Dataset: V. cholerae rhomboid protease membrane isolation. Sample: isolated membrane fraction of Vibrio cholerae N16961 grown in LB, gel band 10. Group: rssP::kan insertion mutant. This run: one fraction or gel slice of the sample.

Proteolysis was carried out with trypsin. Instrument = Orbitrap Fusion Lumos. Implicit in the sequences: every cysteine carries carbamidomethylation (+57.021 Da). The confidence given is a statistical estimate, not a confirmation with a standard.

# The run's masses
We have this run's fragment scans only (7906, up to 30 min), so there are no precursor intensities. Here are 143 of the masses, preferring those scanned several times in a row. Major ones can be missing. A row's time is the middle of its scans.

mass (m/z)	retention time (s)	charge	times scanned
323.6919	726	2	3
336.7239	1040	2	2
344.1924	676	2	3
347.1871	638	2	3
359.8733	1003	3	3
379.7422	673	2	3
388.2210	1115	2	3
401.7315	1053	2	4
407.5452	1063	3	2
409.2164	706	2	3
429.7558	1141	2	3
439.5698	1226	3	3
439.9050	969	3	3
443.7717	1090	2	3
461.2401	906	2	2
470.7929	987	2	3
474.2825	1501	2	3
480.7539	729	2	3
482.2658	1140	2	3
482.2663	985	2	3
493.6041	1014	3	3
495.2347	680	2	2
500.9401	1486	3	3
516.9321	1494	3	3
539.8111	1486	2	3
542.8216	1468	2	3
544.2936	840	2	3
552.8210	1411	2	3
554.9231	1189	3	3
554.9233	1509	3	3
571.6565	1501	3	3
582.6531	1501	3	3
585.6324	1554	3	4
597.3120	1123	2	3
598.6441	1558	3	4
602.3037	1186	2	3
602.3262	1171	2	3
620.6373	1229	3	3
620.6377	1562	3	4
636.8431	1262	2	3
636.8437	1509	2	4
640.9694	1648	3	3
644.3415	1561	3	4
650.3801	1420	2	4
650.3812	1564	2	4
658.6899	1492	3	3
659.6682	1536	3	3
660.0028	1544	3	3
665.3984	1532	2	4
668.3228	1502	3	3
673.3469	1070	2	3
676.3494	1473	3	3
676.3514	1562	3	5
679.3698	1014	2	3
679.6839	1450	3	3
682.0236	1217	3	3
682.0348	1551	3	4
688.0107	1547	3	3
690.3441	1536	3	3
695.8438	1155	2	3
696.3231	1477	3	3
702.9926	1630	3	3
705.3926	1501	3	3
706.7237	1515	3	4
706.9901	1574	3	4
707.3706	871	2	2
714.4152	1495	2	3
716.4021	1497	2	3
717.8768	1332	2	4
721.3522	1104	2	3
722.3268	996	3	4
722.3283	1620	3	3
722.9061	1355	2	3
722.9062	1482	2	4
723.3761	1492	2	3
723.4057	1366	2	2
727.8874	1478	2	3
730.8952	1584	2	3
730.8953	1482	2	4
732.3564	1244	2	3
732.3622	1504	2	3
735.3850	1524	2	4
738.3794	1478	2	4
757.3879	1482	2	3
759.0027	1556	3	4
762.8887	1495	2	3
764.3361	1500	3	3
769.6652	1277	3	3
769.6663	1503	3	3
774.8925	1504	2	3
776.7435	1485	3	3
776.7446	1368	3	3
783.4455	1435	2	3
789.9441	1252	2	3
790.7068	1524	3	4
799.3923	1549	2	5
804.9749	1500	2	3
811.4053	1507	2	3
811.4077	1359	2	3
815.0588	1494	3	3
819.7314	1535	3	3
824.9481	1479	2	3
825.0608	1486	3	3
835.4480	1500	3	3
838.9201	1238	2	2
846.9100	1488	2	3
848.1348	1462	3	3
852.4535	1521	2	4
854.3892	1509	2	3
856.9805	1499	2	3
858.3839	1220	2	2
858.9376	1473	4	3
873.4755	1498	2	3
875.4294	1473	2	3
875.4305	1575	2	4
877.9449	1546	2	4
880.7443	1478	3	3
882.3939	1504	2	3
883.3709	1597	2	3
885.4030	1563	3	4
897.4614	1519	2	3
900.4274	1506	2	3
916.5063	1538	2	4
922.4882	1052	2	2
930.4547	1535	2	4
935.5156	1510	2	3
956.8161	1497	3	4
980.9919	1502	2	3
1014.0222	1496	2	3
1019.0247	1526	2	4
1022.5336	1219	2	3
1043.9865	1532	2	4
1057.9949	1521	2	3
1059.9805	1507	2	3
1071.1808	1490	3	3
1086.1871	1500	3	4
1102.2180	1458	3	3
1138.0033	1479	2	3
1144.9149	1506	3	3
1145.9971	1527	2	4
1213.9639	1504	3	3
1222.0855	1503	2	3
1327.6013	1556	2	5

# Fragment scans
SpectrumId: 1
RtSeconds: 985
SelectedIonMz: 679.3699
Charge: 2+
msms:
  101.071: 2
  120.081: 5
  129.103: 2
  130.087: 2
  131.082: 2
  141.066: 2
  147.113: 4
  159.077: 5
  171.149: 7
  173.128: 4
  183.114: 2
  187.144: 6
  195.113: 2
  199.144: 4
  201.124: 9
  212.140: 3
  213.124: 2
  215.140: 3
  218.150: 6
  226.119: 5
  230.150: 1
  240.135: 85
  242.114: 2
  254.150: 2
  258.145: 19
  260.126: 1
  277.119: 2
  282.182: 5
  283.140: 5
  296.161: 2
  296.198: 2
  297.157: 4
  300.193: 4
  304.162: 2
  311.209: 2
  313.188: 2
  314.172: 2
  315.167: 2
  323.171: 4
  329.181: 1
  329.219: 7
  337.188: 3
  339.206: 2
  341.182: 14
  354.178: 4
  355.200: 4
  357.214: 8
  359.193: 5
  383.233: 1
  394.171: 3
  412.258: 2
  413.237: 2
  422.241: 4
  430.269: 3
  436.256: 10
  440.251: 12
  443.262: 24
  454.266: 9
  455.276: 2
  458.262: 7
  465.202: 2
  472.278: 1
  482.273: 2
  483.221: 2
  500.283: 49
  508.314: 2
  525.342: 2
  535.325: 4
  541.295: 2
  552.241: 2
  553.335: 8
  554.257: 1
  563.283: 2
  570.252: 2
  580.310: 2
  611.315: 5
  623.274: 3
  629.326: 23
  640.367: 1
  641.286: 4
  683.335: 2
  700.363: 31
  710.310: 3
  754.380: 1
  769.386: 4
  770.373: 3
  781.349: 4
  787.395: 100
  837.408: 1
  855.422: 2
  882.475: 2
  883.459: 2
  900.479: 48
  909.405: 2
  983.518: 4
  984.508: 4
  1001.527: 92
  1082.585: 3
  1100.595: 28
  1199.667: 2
Matches:
- GTVVTISAEGPQAK | confident
Peak labels:
101.071 → Imm-Q
129.103 → y1-H2O
130.087 → y1-NH3
131.082 → a2
141.066 → b2-H2O
147.113 → y1
159.077 → b2
171.149 → int VV-CO
187.144 → int TI-CO
199.144 → int VV
201.124 → y2-NH3
215.140 → int TI
218.150 → y2
226.119 → int PQ
230.150 → a3
240.135 → b3-H2O
258.145 → b3
282.182 → int TVV-H2O
283.140 → int GPQ
297.157 → int PQA
300.193 → int TVV
329.181 → y3-NH3
329.219 → a4
339.206 → b4-H2O
354.178 → int GPQA
357.214 → b4
430.269 → a5
440.251 → b5-H2O
443.262 → y4
458.262 → b5
500.283 → y5
553.335 → b6-H2O
611.315 → y6-H2O
629.326 → y6
640.367 → b7-H2O
683.335 → y7-NH3
700.363 → y7
769.386 → y8-H2O
770.373 → y8-NH3
787.395 → y8
882.475 → y9-H2O
883.459 → y9-NH3
900.479 → y9
983.518 → y10-H2O
984.508 → y10-NH3
1001.527 → y10
1082.585 → y11-H2O
1100.595 → y11
1199.667 → y12

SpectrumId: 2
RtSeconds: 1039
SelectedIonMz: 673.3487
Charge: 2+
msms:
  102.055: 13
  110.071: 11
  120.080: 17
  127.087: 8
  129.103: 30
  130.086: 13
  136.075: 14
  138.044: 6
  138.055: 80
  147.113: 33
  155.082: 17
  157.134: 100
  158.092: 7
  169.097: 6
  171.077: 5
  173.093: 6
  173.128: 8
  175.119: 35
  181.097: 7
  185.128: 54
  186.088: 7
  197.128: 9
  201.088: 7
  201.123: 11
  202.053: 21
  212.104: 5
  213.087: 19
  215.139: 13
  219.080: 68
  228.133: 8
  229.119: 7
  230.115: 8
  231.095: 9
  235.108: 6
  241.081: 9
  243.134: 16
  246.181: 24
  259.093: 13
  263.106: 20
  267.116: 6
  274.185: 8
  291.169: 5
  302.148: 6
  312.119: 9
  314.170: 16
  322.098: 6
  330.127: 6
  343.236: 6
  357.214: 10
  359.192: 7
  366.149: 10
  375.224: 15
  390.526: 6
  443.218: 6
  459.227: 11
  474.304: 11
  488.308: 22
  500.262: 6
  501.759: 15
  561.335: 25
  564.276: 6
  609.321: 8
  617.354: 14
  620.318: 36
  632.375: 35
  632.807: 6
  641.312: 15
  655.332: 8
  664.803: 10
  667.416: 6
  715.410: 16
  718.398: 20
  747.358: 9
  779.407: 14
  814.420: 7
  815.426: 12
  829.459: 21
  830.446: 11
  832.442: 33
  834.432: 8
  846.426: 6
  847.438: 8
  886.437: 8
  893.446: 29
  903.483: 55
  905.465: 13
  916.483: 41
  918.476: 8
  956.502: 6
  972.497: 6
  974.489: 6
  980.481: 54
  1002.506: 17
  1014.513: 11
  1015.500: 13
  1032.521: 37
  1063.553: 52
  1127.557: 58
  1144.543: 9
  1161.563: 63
Matches:
- ALEEANTELEVK | confident
Peak labels:
102.055 → Imm-E
129.103 → y1-H2O
130.086 → y1-NH3
147.113 → y1
157.134 → a2
185.128 → b2
246.181 → y2
312.119 → int EEA-H2O
314.170 → b3
330.127 → int EEA
357.214 → y3-H2O
375.224 → y3
443.218 → b4
488.308 → y4
617.354 → y5
718.398 → y6
832.442 → y7
903.483 → y8
1014.513 → y9-H2O
1015.500 → y9-NH3
1032.521 → y9
1144.543 → y10-NH3
1161.563 → y10
Further peaks fit a co-eluting peptide: AM(+15.99)FSNM(+15.99)ASSLVR [z=2] - y1 175.119, b2 219.080, y2 274.185, b3 366.149, y4 474.304, y5 561.335, y6 632.375, y7 779.407, y8 893.446, y9 980.481, y10 1127.557

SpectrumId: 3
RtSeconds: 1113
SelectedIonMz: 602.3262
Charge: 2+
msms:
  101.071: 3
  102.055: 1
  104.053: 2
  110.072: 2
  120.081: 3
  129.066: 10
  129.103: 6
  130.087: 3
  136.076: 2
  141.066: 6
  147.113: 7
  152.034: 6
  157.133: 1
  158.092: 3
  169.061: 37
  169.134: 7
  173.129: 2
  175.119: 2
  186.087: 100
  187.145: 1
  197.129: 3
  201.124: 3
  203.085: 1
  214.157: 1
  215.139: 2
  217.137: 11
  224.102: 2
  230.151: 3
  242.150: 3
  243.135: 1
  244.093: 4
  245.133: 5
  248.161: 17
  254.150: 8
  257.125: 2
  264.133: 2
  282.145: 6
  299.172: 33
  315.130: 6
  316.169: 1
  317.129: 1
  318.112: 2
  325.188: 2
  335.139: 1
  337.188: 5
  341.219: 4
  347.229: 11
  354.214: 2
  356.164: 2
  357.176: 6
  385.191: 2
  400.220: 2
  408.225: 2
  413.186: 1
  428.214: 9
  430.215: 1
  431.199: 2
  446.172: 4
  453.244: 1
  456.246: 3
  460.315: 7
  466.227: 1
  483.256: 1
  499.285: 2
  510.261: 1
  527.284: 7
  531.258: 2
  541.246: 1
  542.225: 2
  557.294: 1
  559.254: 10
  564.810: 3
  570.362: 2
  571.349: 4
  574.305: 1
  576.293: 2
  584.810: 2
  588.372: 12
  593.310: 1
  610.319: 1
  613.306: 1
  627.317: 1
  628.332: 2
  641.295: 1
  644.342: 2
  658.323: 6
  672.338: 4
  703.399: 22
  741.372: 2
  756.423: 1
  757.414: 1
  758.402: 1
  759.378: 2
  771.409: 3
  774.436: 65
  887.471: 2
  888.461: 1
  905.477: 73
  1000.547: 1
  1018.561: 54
Matches:
- GQLMADQLVTK | confident
Peak labels:
101.071 → Imm-Q
104.053 → Imm-M
129.103 → y1-H2O
130.087 → y1-NH3
147.113 → y1
158.092 → a2
169.061 → b2-NH3
173.129 → int VT-CO
186.087 → b2
201.124 → int VT
203.085 → int MA
214.157 → int QL-CO
217.137 → int LM-CO
230.151 → y2-H2O
242.150 → int QL
244.093 → int DQ
245.133 → int LM
248.161 → y2
282.145 → b3-NH3
299.172 → b3
315.130 → int ADQ
316.169 → int LMA
318.112 → int MAD
341.219 → int QLV
347.229 → y3
357.176 → int DQL
413.186 → b4-NH3
428.214 → int ADQL
430.215 → b4
431.199 → int LMAD
446.172 → int MADQ
453.244 → y8++
456.246 → int DQLV
460.315 → y4
564.810 → y10-H2O++
570.362 → y5-H2O
571.349 → y5-NH3
588.372 → y5
703.399 → y6
756.423 → y7-H2O
757.414 → y7-NH3
774.436 → y7
887.471 → y8-H2O
905.477 → y8
1000.547 → y9-H2O
1018.561 → y9

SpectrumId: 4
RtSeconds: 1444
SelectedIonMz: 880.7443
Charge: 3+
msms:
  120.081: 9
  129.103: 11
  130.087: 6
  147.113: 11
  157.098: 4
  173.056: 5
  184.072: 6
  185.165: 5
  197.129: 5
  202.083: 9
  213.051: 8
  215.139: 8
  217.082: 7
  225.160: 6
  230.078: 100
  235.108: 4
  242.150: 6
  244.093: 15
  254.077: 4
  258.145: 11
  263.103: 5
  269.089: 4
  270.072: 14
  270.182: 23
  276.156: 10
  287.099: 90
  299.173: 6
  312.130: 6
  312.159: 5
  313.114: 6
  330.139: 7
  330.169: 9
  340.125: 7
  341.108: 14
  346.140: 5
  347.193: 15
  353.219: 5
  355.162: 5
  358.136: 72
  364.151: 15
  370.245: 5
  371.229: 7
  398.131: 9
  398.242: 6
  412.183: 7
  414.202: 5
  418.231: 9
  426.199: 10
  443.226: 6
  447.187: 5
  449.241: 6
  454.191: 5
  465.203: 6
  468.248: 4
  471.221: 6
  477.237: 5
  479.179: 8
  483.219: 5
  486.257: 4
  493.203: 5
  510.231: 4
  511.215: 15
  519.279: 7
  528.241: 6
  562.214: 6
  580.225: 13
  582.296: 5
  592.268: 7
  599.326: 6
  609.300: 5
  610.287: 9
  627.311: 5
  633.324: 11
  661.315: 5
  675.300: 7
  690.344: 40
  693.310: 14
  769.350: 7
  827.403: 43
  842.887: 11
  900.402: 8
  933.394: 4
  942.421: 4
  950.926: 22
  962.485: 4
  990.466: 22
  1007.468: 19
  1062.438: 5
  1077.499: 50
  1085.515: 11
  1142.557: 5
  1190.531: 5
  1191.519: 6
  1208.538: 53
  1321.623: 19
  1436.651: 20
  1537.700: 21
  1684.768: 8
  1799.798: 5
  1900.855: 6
Matches:
- NDGALGVITDFTDIMSYHGNTAAEK | confident
Peak labels:
120.081 → Imm-F
129.103 → y1-H2O
130.087 → y1-NH3
147.113 → y1
157.098 → int GV
173.056 → int DG
197.129 → int IT-H2O
202.083 → a2
213.051 → b2-NH3
215.139 → int IT
217.082 → int TD
230.078 → b2
235.108 → int DF-CO
242.150 → int GAL
244.093 → int DGA
258.145 → y2-H2O
263.103 → int DF
269.089 → b3-H2O
270.072 → b3-NH3
270.182 → int LGV
276.156 → y2
287.099 → b3
299.173 → int GALG
330.169 → y3-NH3
340.125 → b4-H2O
341.108 → b4-NH3
346.140 → int TDF-H2O
347.193 → y3
358.136 → b4
364.151 → int TDF
371.229 → int GVIT
414.202 → y8++
418.231 → y4
443.226 → a5
454.191 → b5-NH3
465.203 → int TDFT
471.221 → b5
477.237 → int ITDF
479.179 → int DFTD
510.231 → b6-H2O
511.215 → b6-NH3
519.279 → y5
528.241 → b6
609.300 → b7-H2O
610.287 → b7-NH3
627.311 → b7
633.324 → y6
661.315 → y12++
690.344 → y7
769.350 → y14++
827.403 → y8
842.887 → y15++
900.402 → y16++
950.926 → y17++
990.466 → y9
1007.468 → y18++
1077.499 → y10
1085.515 → y20++
1190.531 → y11-H2O
1191.519 → y11-NH3
1208.538 → y11
1321.623 → y12
1436.651 → y13
1537.700 → y14
1684.768 → y15
1799.798 → y16
1900.855 → y17

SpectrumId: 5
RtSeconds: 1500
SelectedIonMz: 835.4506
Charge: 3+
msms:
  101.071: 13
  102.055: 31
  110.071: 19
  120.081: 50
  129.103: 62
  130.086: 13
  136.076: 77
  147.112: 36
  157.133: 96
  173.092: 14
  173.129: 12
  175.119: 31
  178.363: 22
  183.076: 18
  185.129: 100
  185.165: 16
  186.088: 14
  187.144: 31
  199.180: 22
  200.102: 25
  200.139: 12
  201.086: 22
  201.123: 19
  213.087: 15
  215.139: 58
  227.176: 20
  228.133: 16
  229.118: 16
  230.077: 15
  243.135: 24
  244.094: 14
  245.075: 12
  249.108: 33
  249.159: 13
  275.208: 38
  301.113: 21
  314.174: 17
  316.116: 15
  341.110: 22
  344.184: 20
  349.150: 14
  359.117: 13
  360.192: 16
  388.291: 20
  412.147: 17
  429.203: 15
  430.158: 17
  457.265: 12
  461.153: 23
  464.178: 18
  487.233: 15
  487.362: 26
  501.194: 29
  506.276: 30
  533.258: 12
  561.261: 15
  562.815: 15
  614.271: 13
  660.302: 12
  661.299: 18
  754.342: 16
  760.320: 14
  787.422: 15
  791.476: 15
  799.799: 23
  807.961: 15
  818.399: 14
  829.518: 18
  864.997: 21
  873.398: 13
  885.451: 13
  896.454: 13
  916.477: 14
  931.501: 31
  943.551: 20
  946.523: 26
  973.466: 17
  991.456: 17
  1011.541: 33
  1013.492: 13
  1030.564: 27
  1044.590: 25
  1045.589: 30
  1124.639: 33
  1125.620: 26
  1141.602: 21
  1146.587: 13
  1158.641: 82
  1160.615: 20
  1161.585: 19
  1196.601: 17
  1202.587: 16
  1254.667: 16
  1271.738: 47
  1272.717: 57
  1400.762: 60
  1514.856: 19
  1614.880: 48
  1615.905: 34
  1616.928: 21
Matches:
- IAEDNAYITIELNTNNEVVIKK | probable
Peak labels:
102.055 → Imm-E
129.103 → y1-H2O
130.086 → y1-NH3
136.076 → Imm-Y
147.112 → y1
157.133 → a2
185.129 → b2
275.208 → y2
301.113 → int DNA
314.174 → b3
316.116 → int AED
341.110 → int EDN-H2O
344.184 → int TIE
349.150 → int NAY
359.117 → int EDN
388.291 → y3
429.203 → b4
430.158 → int AEDN
457.265 → int ITIE
464.178 → int DNAY
487.362 → y4
614.271 → b6
760.320 → b7-NH3
807.961 → y14++
829.518 → y7
873.398 → b8-NH3
943.551 → y8
973.466 → b9-H2O
991.456 → b9
1044.590 → y9
1045.589 → y9 iso1
1141.602 → y10-NH3
1158.641 → y10
1160.615 → y20++
1271.738 → y11
1400.762 → y12
1614.880 → y14

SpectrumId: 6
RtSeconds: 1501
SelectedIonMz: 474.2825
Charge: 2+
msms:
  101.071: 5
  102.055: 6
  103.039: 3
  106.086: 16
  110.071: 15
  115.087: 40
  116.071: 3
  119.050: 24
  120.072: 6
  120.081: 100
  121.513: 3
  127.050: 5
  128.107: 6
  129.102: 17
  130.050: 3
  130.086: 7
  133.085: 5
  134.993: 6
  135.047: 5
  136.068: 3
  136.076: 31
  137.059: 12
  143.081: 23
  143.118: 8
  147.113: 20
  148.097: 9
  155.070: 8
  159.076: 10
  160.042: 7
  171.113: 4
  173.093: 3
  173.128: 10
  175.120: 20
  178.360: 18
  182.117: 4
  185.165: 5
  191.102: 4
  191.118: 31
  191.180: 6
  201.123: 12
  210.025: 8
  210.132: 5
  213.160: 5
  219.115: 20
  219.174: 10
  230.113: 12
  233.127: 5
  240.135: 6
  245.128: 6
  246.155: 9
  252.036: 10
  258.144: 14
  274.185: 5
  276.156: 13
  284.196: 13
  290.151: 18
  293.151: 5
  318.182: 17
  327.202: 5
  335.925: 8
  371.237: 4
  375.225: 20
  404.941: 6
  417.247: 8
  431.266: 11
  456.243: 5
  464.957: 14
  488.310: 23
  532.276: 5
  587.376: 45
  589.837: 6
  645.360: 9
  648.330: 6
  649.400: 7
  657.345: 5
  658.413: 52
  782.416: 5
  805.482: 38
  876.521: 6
Matches:
- AAFAVLVEK | confident
Peak labels:
102.055 → Imm-E
115.087 → a2
120.081 → Imm-F
129.102 → y1-H2O
130.086 → y1-NH3
143.081 → b2
143.118 → int AV-CO
147.113 → y1
171.113 → int AV
185.165 → int VL-CO
191.118 → int AF-CO
213.160 → int VL
219.115 → int AF
258.144 → y2-H2O
276.156 → y2
284.196 → int AVL
290.151 → b3
318.182 → int FAV
375.225 → y3
431.266 → int FAVL
488.310 → y4
587.376 → y5
658.413 → y6
805.482 → y7
876.521 → y8

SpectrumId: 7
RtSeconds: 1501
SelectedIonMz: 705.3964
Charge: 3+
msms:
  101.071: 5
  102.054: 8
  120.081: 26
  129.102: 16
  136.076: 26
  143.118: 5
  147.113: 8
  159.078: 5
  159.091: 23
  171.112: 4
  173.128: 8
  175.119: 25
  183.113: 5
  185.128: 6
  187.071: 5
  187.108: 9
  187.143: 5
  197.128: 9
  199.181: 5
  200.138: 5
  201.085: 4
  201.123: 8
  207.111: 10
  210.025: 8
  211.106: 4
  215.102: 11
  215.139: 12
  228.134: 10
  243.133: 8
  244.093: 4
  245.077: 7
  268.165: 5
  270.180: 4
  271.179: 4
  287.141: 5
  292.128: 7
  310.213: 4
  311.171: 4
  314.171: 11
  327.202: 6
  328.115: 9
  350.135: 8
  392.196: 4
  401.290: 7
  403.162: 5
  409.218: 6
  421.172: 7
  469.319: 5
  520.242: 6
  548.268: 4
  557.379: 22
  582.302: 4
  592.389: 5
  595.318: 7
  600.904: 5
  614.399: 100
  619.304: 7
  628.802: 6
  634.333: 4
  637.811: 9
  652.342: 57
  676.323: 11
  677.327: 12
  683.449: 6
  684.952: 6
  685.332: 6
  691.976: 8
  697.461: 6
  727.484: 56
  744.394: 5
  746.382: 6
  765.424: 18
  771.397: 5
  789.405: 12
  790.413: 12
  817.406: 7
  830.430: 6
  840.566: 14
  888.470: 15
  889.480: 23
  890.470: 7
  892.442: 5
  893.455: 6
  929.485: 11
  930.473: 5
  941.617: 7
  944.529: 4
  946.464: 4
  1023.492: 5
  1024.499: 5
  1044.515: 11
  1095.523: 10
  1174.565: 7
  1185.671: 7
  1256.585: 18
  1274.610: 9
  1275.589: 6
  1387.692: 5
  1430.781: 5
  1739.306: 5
Matches:
- KVQLNCSVDETLLGGVIIR | probable
Peak labels:
101.071 → Imm-Q
102.054 → Imm-E
175.119 → y1
228.134 → int LGG
270.180 → int GVI
271.179 → y2-NH3
327.202 → int LGGV
401.290 → y3
469.319 → b4
557.379 → y5
614.399 → y6
628.802 → b11-H2O++
637.811 → b11++
727.484 → y7
830.430 → b7
840.566 → y8
929.485 → b8
941.617 → y9
1044.515 → b9
1185.671 → y11
1256.585 → b11-H2O
1274.610 → b11
1387.692 → b12
Further peaks fit a co-eluting peptide: AGYVSIDNNDDWLGSVYAR [z=3] - b3 292.128, y3 409.218, y5 595.318, y6 652.342, y7 765.424

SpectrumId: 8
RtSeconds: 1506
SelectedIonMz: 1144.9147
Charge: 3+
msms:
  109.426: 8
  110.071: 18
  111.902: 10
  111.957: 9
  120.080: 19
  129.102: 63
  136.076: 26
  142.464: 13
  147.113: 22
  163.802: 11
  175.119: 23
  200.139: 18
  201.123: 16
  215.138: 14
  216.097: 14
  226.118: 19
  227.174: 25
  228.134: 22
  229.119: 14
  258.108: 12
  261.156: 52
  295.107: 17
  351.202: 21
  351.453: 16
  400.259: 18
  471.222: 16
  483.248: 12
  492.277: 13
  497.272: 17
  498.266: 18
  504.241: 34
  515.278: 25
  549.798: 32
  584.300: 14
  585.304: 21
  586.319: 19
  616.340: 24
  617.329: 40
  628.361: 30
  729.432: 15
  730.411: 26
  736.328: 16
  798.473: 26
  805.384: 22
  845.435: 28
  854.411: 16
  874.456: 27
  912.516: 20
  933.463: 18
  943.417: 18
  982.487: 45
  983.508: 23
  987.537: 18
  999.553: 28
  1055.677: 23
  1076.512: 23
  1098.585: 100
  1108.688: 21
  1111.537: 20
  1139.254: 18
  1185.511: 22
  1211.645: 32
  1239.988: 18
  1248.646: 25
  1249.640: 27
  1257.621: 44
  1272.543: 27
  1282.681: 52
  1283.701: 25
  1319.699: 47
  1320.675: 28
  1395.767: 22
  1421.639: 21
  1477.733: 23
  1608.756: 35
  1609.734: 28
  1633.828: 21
Matches:
- KATVDLGLNADIALGDGTVSTYFQHDILNENK | confident
Peak labels:
110.071 → Imm-H
120.080 → Imm-F
129.102 → y1-H2O
136.076 → Imm-Y
147.113 → y1
200.139 → b2
201.123 → int TV
227.174 → int IL
228.134 → int LN
229.119 → int DL
261.156 → y2
400.259 → b4
471.222 → int LNEN
492.277 → b10++
497.272 → b5-H2O
504.241 → y4
515.278 → b5
549.798 → b11++
617.329 → y5
628.361 → b6
730.411 → y6
798.473 → b8
845.435 → y7
854.411 → y14++
912.516 → b9
933.463 → y16++
982.487 → y8
1098.585 → b11
1111.537 → y20++
1139.254 → prec-NH3+++
1211.645 → b12
1257.621 → y10
1282.681 → b13
1395.767 → b14
1608.756 → y13

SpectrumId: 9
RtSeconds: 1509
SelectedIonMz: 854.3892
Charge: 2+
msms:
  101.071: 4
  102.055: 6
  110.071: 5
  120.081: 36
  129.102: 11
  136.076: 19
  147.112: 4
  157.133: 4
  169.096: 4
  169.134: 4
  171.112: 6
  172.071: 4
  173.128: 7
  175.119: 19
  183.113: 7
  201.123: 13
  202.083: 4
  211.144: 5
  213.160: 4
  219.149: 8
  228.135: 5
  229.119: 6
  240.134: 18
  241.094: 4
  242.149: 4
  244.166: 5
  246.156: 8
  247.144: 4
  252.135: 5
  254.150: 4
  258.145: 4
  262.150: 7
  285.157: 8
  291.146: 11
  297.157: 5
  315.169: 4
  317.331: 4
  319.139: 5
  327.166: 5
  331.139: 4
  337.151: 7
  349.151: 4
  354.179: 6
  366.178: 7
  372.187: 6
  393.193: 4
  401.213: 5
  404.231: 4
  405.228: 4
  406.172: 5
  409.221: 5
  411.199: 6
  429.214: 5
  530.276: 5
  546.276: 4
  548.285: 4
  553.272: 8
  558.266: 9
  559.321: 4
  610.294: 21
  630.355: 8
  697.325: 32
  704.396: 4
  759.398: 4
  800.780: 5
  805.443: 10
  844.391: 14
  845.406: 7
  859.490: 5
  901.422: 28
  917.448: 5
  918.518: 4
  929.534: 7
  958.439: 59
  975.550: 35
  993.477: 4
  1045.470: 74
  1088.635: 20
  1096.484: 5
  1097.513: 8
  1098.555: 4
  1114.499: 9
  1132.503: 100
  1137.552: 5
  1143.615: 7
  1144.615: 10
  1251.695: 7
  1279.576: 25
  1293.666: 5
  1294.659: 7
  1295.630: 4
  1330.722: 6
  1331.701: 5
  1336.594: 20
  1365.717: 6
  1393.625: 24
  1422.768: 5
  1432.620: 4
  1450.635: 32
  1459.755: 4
Matches:
- GSLGGGFSSGGFSGGSFSR | confident
Peak labels:
120.081 → Imm-F
171.112 → int LG
172.071 → int GGG
173.128 → int SL-CO
175.119 → y1
183.113 → int SL-H2O
201.123 → int SL
202.083 → int SGG
228.135 → int LGG
240.134 → b3-H2O
258.145 → b3
262.150 → y2
285.157 → int LGGG
297.157 → b4-H2O
315.169 → b4
319.139 → int GGGF
349.151 → int GGFS
354.179 → b5-H2O
372.187 → b5
401.213 → a6
409.221 → y3
411.199 → b6-H2O
429.214 → b6
553.272 → y5
558.266 → b7-H2O
610.294 → y6
697.325 → y7
844.391 → y8
901.422 → y9
958.439 → y10
1045.470 → y11
1114.499 → y12-H2O
1132.503 → y12
1279.576 → y13
1336.594 → y14
1393.625 → y15
1432.620 → y16-H2O
1450.635 → y16

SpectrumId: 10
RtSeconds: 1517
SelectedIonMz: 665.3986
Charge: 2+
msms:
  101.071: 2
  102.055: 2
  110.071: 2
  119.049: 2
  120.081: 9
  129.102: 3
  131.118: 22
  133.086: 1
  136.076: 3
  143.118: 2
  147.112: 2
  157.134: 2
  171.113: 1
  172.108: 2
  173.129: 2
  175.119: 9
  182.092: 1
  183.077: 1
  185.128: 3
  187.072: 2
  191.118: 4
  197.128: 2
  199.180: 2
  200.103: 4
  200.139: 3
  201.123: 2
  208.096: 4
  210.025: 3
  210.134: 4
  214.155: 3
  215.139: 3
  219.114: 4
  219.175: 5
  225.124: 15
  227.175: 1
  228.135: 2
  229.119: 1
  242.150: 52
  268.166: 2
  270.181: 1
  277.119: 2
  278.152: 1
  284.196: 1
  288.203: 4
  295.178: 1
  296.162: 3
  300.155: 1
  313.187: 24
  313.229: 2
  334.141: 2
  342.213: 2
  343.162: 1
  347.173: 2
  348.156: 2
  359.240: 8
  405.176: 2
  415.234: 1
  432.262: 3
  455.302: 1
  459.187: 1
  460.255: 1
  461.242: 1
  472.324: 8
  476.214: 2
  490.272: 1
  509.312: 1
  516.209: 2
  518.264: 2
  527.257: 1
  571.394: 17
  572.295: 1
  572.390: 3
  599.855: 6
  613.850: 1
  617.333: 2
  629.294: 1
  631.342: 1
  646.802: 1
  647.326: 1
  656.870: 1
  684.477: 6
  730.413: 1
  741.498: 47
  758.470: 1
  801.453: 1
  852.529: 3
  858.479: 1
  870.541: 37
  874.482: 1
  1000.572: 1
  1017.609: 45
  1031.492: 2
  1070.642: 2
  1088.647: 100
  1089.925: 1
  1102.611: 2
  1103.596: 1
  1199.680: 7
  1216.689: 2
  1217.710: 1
Matches:
- LQAFEGIVIAIR | confident
Peak labels:
101.071 → Imm-Q
102.055 → Imm-E
120.081 → Imm-F
143.118 → int GI-CO
157.134 → int IA-CO
171.113 → int GI
172.108 → int QA-CO
175.119 → y1
185.128 → int IA
187.072 → int EG
191.118 → int AF-CO
200.103 → int QA
214.155 → a2
219.114 → int AF
225.124 → b2-NH3
242.150 → b2
270.181 → int GIV
277.119 → int FE
284.196 → int VIA
288.203 → y2
295.178 → b3-H2O
296.162 → b3-NH3
300.155 → int EGI
313.187 → b3
334.141 → int FEG
342.213 → y3-NH3
347.173 → int QAF
348.156 → int AFE
359.240 → y3
405.176 → int AFEG
432.262 → a4
455.302 → y4-NH3
460.255 → b4
472.324 → y4
476.214 → int QAFE
509.312 → y9++
571.394 → y5
599.855 → y11-H2O++
629.294 → b6-NH3
684.477 → y6
741.498 → y7
852.529 → y8-H2O
858.479 → b8
870.541 → y8
1017.609 → y9
1070.642 → y10-H2O
1088.647 → y10
1199.680 → y11-NH3

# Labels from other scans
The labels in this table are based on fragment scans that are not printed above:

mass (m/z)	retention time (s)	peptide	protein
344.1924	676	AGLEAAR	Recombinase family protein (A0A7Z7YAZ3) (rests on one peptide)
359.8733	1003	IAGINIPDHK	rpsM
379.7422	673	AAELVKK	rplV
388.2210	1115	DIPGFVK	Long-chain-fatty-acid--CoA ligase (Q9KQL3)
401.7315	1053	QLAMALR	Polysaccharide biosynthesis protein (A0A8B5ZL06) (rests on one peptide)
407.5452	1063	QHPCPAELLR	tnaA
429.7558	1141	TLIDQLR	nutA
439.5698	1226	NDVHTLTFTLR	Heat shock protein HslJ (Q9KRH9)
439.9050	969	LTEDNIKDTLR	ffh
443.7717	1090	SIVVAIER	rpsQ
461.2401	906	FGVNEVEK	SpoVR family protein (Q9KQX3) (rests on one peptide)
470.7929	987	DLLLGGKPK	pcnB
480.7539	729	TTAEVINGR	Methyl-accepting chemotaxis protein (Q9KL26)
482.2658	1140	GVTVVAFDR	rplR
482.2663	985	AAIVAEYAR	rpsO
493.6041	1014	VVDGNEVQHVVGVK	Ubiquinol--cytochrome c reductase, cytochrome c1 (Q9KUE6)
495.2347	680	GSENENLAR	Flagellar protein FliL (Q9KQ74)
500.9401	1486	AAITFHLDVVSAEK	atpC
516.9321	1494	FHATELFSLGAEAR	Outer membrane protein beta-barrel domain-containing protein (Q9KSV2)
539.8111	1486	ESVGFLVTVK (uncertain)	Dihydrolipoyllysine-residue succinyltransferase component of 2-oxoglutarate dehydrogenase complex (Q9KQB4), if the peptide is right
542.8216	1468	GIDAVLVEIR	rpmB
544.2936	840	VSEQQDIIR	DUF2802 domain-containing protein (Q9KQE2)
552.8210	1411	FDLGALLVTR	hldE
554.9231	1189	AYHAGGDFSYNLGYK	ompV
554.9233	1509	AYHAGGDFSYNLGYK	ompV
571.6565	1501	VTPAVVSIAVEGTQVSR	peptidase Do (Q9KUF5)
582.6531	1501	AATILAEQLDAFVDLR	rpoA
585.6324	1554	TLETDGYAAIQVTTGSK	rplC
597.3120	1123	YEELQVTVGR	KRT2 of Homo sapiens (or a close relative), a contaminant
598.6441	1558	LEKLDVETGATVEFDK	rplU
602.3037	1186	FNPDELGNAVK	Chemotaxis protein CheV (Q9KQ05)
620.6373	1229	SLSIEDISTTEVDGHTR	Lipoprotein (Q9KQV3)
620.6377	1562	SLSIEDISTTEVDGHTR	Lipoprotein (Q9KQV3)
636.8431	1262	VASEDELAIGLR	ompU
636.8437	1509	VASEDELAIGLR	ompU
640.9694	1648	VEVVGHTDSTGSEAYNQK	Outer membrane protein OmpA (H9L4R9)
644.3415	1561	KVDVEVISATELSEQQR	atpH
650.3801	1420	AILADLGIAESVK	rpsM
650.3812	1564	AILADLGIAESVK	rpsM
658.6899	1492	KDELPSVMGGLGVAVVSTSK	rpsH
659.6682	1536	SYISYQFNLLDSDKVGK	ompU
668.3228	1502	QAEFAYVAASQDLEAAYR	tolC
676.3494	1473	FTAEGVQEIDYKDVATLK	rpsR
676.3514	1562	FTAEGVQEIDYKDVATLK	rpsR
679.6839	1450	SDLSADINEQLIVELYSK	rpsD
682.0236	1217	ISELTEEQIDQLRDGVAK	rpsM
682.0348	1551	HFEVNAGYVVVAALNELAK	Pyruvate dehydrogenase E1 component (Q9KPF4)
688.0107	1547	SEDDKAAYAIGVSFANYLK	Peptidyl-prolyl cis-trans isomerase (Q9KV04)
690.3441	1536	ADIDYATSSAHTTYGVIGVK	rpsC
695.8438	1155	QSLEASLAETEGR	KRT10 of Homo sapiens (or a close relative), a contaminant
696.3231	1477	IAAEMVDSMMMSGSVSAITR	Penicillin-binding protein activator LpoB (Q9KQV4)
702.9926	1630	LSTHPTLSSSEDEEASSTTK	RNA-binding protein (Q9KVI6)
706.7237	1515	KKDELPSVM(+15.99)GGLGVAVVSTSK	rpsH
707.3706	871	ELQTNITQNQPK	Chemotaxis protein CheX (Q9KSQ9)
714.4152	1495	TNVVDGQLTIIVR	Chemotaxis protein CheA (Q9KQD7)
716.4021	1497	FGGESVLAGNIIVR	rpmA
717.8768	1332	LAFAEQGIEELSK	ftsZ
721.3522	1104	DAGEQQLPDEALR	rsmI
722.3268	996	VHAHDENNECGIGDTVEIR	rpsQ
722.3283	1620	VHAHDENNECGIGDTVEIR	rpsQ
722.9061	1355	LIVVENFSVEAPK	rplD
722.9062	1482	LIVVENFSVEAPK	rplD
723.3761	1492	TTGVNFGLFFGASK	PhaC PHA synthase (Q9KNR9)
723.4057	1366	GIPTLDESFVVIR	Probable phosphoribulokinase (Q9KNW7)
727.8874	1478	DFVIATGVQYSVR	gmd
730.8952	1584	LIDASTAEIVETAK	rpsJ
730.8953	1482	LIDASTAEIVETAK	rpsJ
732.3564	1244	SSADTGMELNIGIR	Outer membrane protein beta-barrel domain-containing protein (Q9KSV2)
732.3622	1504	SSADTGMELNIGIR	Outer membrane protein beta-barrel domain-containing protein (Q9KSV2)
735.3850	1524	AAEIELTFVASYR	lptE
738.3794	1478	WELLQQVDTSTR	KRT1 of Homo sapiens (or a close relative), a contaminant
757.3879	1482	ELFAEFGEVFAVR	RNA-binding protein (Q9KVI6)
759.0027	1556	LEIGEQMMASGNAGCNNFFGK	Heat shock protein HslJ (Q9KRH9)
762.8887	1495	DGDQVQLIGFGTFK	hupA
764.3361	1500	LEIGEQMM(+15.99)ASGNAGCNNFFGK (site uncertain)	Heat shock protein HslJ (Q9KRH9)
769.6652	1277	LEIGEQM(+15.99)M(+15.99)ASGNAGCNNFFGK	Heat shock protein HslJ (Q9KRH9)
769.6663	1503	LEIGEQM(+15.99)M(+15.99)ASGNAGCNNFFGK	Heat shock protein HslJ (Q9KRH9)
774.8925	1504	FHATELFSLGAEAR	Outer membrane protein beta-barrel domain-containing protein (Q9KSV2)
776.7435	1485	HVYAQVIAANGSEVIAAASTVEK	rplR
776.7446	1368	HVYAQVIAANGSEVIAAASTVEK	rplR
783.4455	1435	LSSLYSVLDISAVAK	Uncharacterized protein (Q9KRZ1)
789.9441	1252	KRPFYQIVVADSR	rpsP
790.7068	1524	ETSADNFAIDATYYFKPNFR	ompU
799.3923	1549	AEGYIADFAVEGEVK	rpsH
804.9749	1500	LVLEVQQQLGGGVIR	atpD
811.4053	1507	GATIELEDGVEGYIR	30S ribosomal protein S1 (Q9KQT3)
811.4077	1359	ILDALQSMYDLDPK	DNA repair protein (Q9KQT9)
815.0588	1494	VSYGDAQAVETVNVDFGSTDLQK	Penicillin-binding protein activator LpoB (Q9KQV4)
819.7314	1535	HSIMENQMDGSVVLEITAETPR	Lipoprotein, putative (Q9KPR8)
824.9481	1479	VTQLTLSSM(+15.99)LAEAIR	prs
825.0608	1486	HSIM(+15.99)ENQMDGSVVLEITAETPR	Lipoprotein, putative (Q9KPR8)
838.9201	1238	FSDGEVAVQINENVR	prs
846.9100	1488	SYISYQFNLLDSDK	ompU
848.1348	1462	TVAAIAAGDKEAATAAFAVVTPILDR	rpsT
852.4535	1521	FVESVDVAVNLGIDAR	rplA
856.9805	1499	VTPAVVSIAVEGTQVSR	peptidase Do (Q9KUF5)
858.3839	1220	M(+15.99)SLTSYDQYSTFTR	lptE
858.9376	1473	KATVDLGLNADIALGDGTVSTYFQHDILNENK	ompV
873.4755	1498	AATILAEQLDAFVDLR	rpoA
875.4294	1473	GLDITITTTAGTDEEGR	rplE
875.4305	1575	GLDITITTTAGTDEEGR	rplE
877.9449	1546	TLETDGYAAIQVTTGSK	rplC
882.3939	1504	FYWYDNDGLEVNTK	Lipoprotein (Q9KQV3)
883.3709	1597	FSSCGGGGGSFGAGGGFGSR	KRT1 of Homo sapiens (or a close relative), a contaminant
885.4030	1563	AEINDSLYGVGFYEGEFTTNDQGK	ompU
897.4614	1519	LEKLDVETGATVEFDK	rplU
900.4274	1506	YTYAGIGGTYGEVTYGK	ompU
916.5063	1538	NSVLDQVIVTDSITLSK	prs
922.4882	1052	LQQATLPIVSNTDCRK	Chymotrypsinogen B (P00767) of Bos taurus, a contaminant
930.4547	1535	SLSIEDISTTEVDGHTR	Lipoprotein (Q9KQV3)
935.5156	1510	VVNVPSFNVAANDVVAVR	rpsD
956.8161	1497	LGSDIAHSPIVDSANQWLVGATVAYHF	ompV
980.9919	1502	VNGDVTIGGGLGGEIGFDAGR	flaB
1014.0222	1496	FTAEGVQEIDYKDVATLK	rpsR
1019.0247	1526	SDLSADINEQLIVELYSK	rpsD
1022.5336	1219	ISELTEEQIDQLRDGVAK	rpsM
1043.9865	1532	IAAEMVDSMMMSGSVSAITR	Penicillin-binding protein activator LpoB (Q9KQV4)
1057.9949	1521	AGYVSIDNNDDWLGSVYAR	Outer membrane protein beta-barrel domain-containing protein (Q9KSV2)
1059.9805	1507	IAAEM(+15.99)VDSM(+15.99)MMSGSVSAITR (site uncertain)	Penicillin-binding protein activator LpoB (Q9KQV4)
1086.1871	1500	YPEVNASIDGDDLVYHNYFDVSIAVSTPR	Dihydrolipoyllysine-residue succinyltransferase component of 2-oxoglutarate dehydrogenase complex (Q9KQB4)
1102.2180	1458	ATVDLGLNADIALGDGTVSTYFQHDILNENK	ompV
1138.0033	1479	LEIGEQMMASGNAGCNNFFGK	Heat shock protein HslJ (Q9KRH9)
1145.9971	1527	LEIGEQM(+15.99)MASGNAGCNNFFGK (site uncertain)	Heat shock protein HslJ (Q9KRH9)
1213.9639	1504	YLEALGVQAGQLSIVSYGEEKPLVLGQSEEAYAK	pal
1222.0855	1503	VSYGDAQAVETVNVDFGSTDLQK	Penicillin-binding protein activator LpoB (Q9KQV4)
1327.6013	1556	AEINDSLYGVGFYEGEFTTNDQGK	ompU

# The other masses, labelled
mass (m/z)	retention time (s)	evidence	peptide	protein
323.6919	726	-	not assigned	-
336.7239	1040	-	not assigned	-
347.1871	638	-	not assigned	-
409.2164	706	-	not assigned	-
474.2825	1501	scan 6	AAFAVLVEK	rplT
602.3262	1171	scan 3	GQLMADQLVTK	Uncharacterized protein (Q9KRD9)
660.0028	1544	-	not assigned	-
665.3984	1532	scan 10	LQAFEGIVIAIR	rplS
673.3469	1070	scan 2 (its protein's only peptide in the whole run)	ALEEANTELEVK	KRT17 of Homo sapiens (or a close relative), a contaminant (rests on one peptide)
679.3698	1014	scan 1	GTVVTISAEGPQAK	ptsH
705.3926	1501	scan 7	KVQLNCSVDETLLGGVIIR	atpH
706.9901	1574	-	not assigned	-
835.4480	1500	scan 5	IAEDNAYITIELNTNNEVVIKK	Sec translocon accessory complex subunit YajC (Q9KTY8)
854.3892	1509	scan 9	GSLGGGFSSGGFSGGSFSR	KRT10 of Homo sapiens (or a close relative), a contaminant
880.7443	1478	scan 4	NDGALGVITDFTDIMSYHGNTAAEK	ompU
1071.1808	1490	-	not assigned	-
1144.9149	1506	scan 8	KATVDLGLNADIALGDGTVSTYFQHDILNENK	ompV

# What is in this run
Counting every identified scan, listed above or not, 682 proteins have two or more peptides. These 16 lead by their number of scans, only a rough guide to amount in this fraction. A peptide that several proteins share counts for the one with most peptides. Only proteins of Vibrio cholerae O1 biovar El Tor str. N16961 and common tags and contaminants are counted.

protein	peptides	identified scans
Outer membrane protein U (ompU, P0C6Q6)	20	95
Keratin, type II cytoskeletal 1 (KRT1, P04264, Homo sapiens), a common contaminant	43	87
Pyruvate dehydrogenase E1 component (VC_2414, Q9KPF4)	44	74
Keratin, type I cytoskeletal 10 (KRT10, P13645, Homo sapiens), a common contaminant	34	70
Penicillin-binding protein activator LpoB (VC_1894, Q9KQV4)	11	69
Uncharacterized protein (VC_1492, Q9KRZ1)	47	67
Chaperonin GroEL 1 (groEL1, Q9KNR7)	24	55
Ribose-phosphate pyrophosphokinase (prs, Q9KQ22)	16	51
Outer membrane protein OmpV (ompV, P06111)	14	51
Heat shock protein HslJ (VC_1663, Q9KRH9)	6	51
Elongation factor Tu-B (tufB, Q9KUZ6)	23	50
Small ribosomal subunit protein uS8 (rpsH, Q9KNZ8)	14	48
Keratin, type II cytoskeletal 2 epidermal (KRT2, P35908, Homo sapiens), a common contaminant	31	46
Tryptophanase (tnaA, Q9KN05)	23	45
peptidase Do (VC_0566, Q9KUF5)	25	43
ATP synthase subunit alpha (atpA, Q9KNH3)	28	39

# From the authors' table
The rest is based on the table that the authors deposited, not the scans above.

Membrane proteome of a Vibrio cholerae N16961 rssP (rhombosortase) mutant versus wild type

RssP, or rhombosortase, is a rhomboid intramembrane protease that cleaves the C-terminal GlyGly-CTERM motif of a small set of type II secreted proteins, including the serine proteases VesA and VesB. This processing lets them stay associated with the cell surface. Total membranes from an rssP::kan insertion mutant were compared with those of wild-type N16961, both grown overnight in LB broth.

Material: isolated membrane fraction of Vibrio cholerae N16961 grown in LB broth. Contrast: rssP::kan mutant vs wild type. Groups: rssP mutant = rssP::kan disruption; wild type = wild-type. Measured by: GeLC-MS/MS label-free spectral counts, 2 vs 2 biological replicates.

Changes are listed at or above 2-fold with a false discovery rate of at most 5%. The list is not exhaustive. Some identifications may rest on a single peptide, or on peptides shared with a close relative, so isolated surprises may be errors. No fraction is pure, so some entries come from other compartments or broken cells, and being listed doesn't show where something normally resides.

Of 2627 proteins compared, 4 were higher and 22 lower in “rssP mutant” than in “wild type”.

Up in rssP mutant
* VC_0930 – Hemolysin-related protein	43x, 2/2 agree
* VC_1888 – Hemolysin-related protein	11x, 2/2 agree
* dctP – C4-dicarboxylate-binding periplasmic protein DctP	6.1x, 2/2 agree

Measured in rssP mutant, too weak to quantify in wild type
* VC_1962 – Lipoprotein	2/2 replicates

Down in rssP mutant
* irgA – Iron-regulated outer membrane virulence protein	50x, 2/2 agree
* btuB – Vitamin B12 transporter BtuB	32x, 2/2 agree
* VC_A0137 – Glycerol-3-phosphate transporter	22x, 2/2 agree
* viuA – Ferric vibriobactin receptor ViuA	21x, 2/2 agree
* VC_A0803 – Serine protease, putative	19x, 2/2 agree
* VC_1854 – Porin, putative	17x, 2/2 agree
* VC_0972 – Porin, putative	14x, 2/2 agree
* VC_0910 – PTS system, trehalose-specific IIBC component	13x, 2/2 agree
* VC_1485 – DUF3466 family protein	13x, 2/2 agree
* VC_0964 – PTS system, glucose-specific IIA component	13x, 2/2 agree
* VC_A0576 – Heme transport protein HutA	8.9x, 2/2 agree
* volA – Lysophospholipase VolA	7.7x, 2/2 agree
* VC_A0738 – TraF protein	7x, 2/2 agree
* VC_1621 – Agglutination protein	6.5x, 2/2 agree
* VC_1898 – Methyl-accepting chemotaxis protein	3.9x, 2/2 agree
* VC_0018 – 16 kDa heat shock protein A	3.2x, 2/2 agree
* flaB – Flagellin B	2.7x, 2/2 agree
* flaC – Flagellin C	2.6x, 2/2 agree
* VC_1043 – Long-chain fatty acid transport protein	2.3x, 2/2 agree
* ompU – Outer membrane protein U	2.3x, 2/2 agree

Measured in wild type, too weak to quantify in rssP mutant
* VC_A0064 – TonB system receptor, putative	2/2 replicates
* VC_1821 – PTS system, fructose-specific IIBC component	2/2 replicates

Two GlyGly-CTERM proteins, the serine protease VesB (VC_A0803) and VC_1485, are strongly reduced in the mutant membranes, as expected if RssP processing is needed for their membrane association. Several TonB-dependent outer membrane receptors also fall sharply (IrgA, ViuA, HutA, BtuB, VC_A0064), as do putative porins. This suggests a broader disturbance of the cell envelope, or of iron-responsive expression, rather than direct RssP substrates. The fraction is a crude total membrane pellet, and two hemolysin-related proteins rise in the mutant.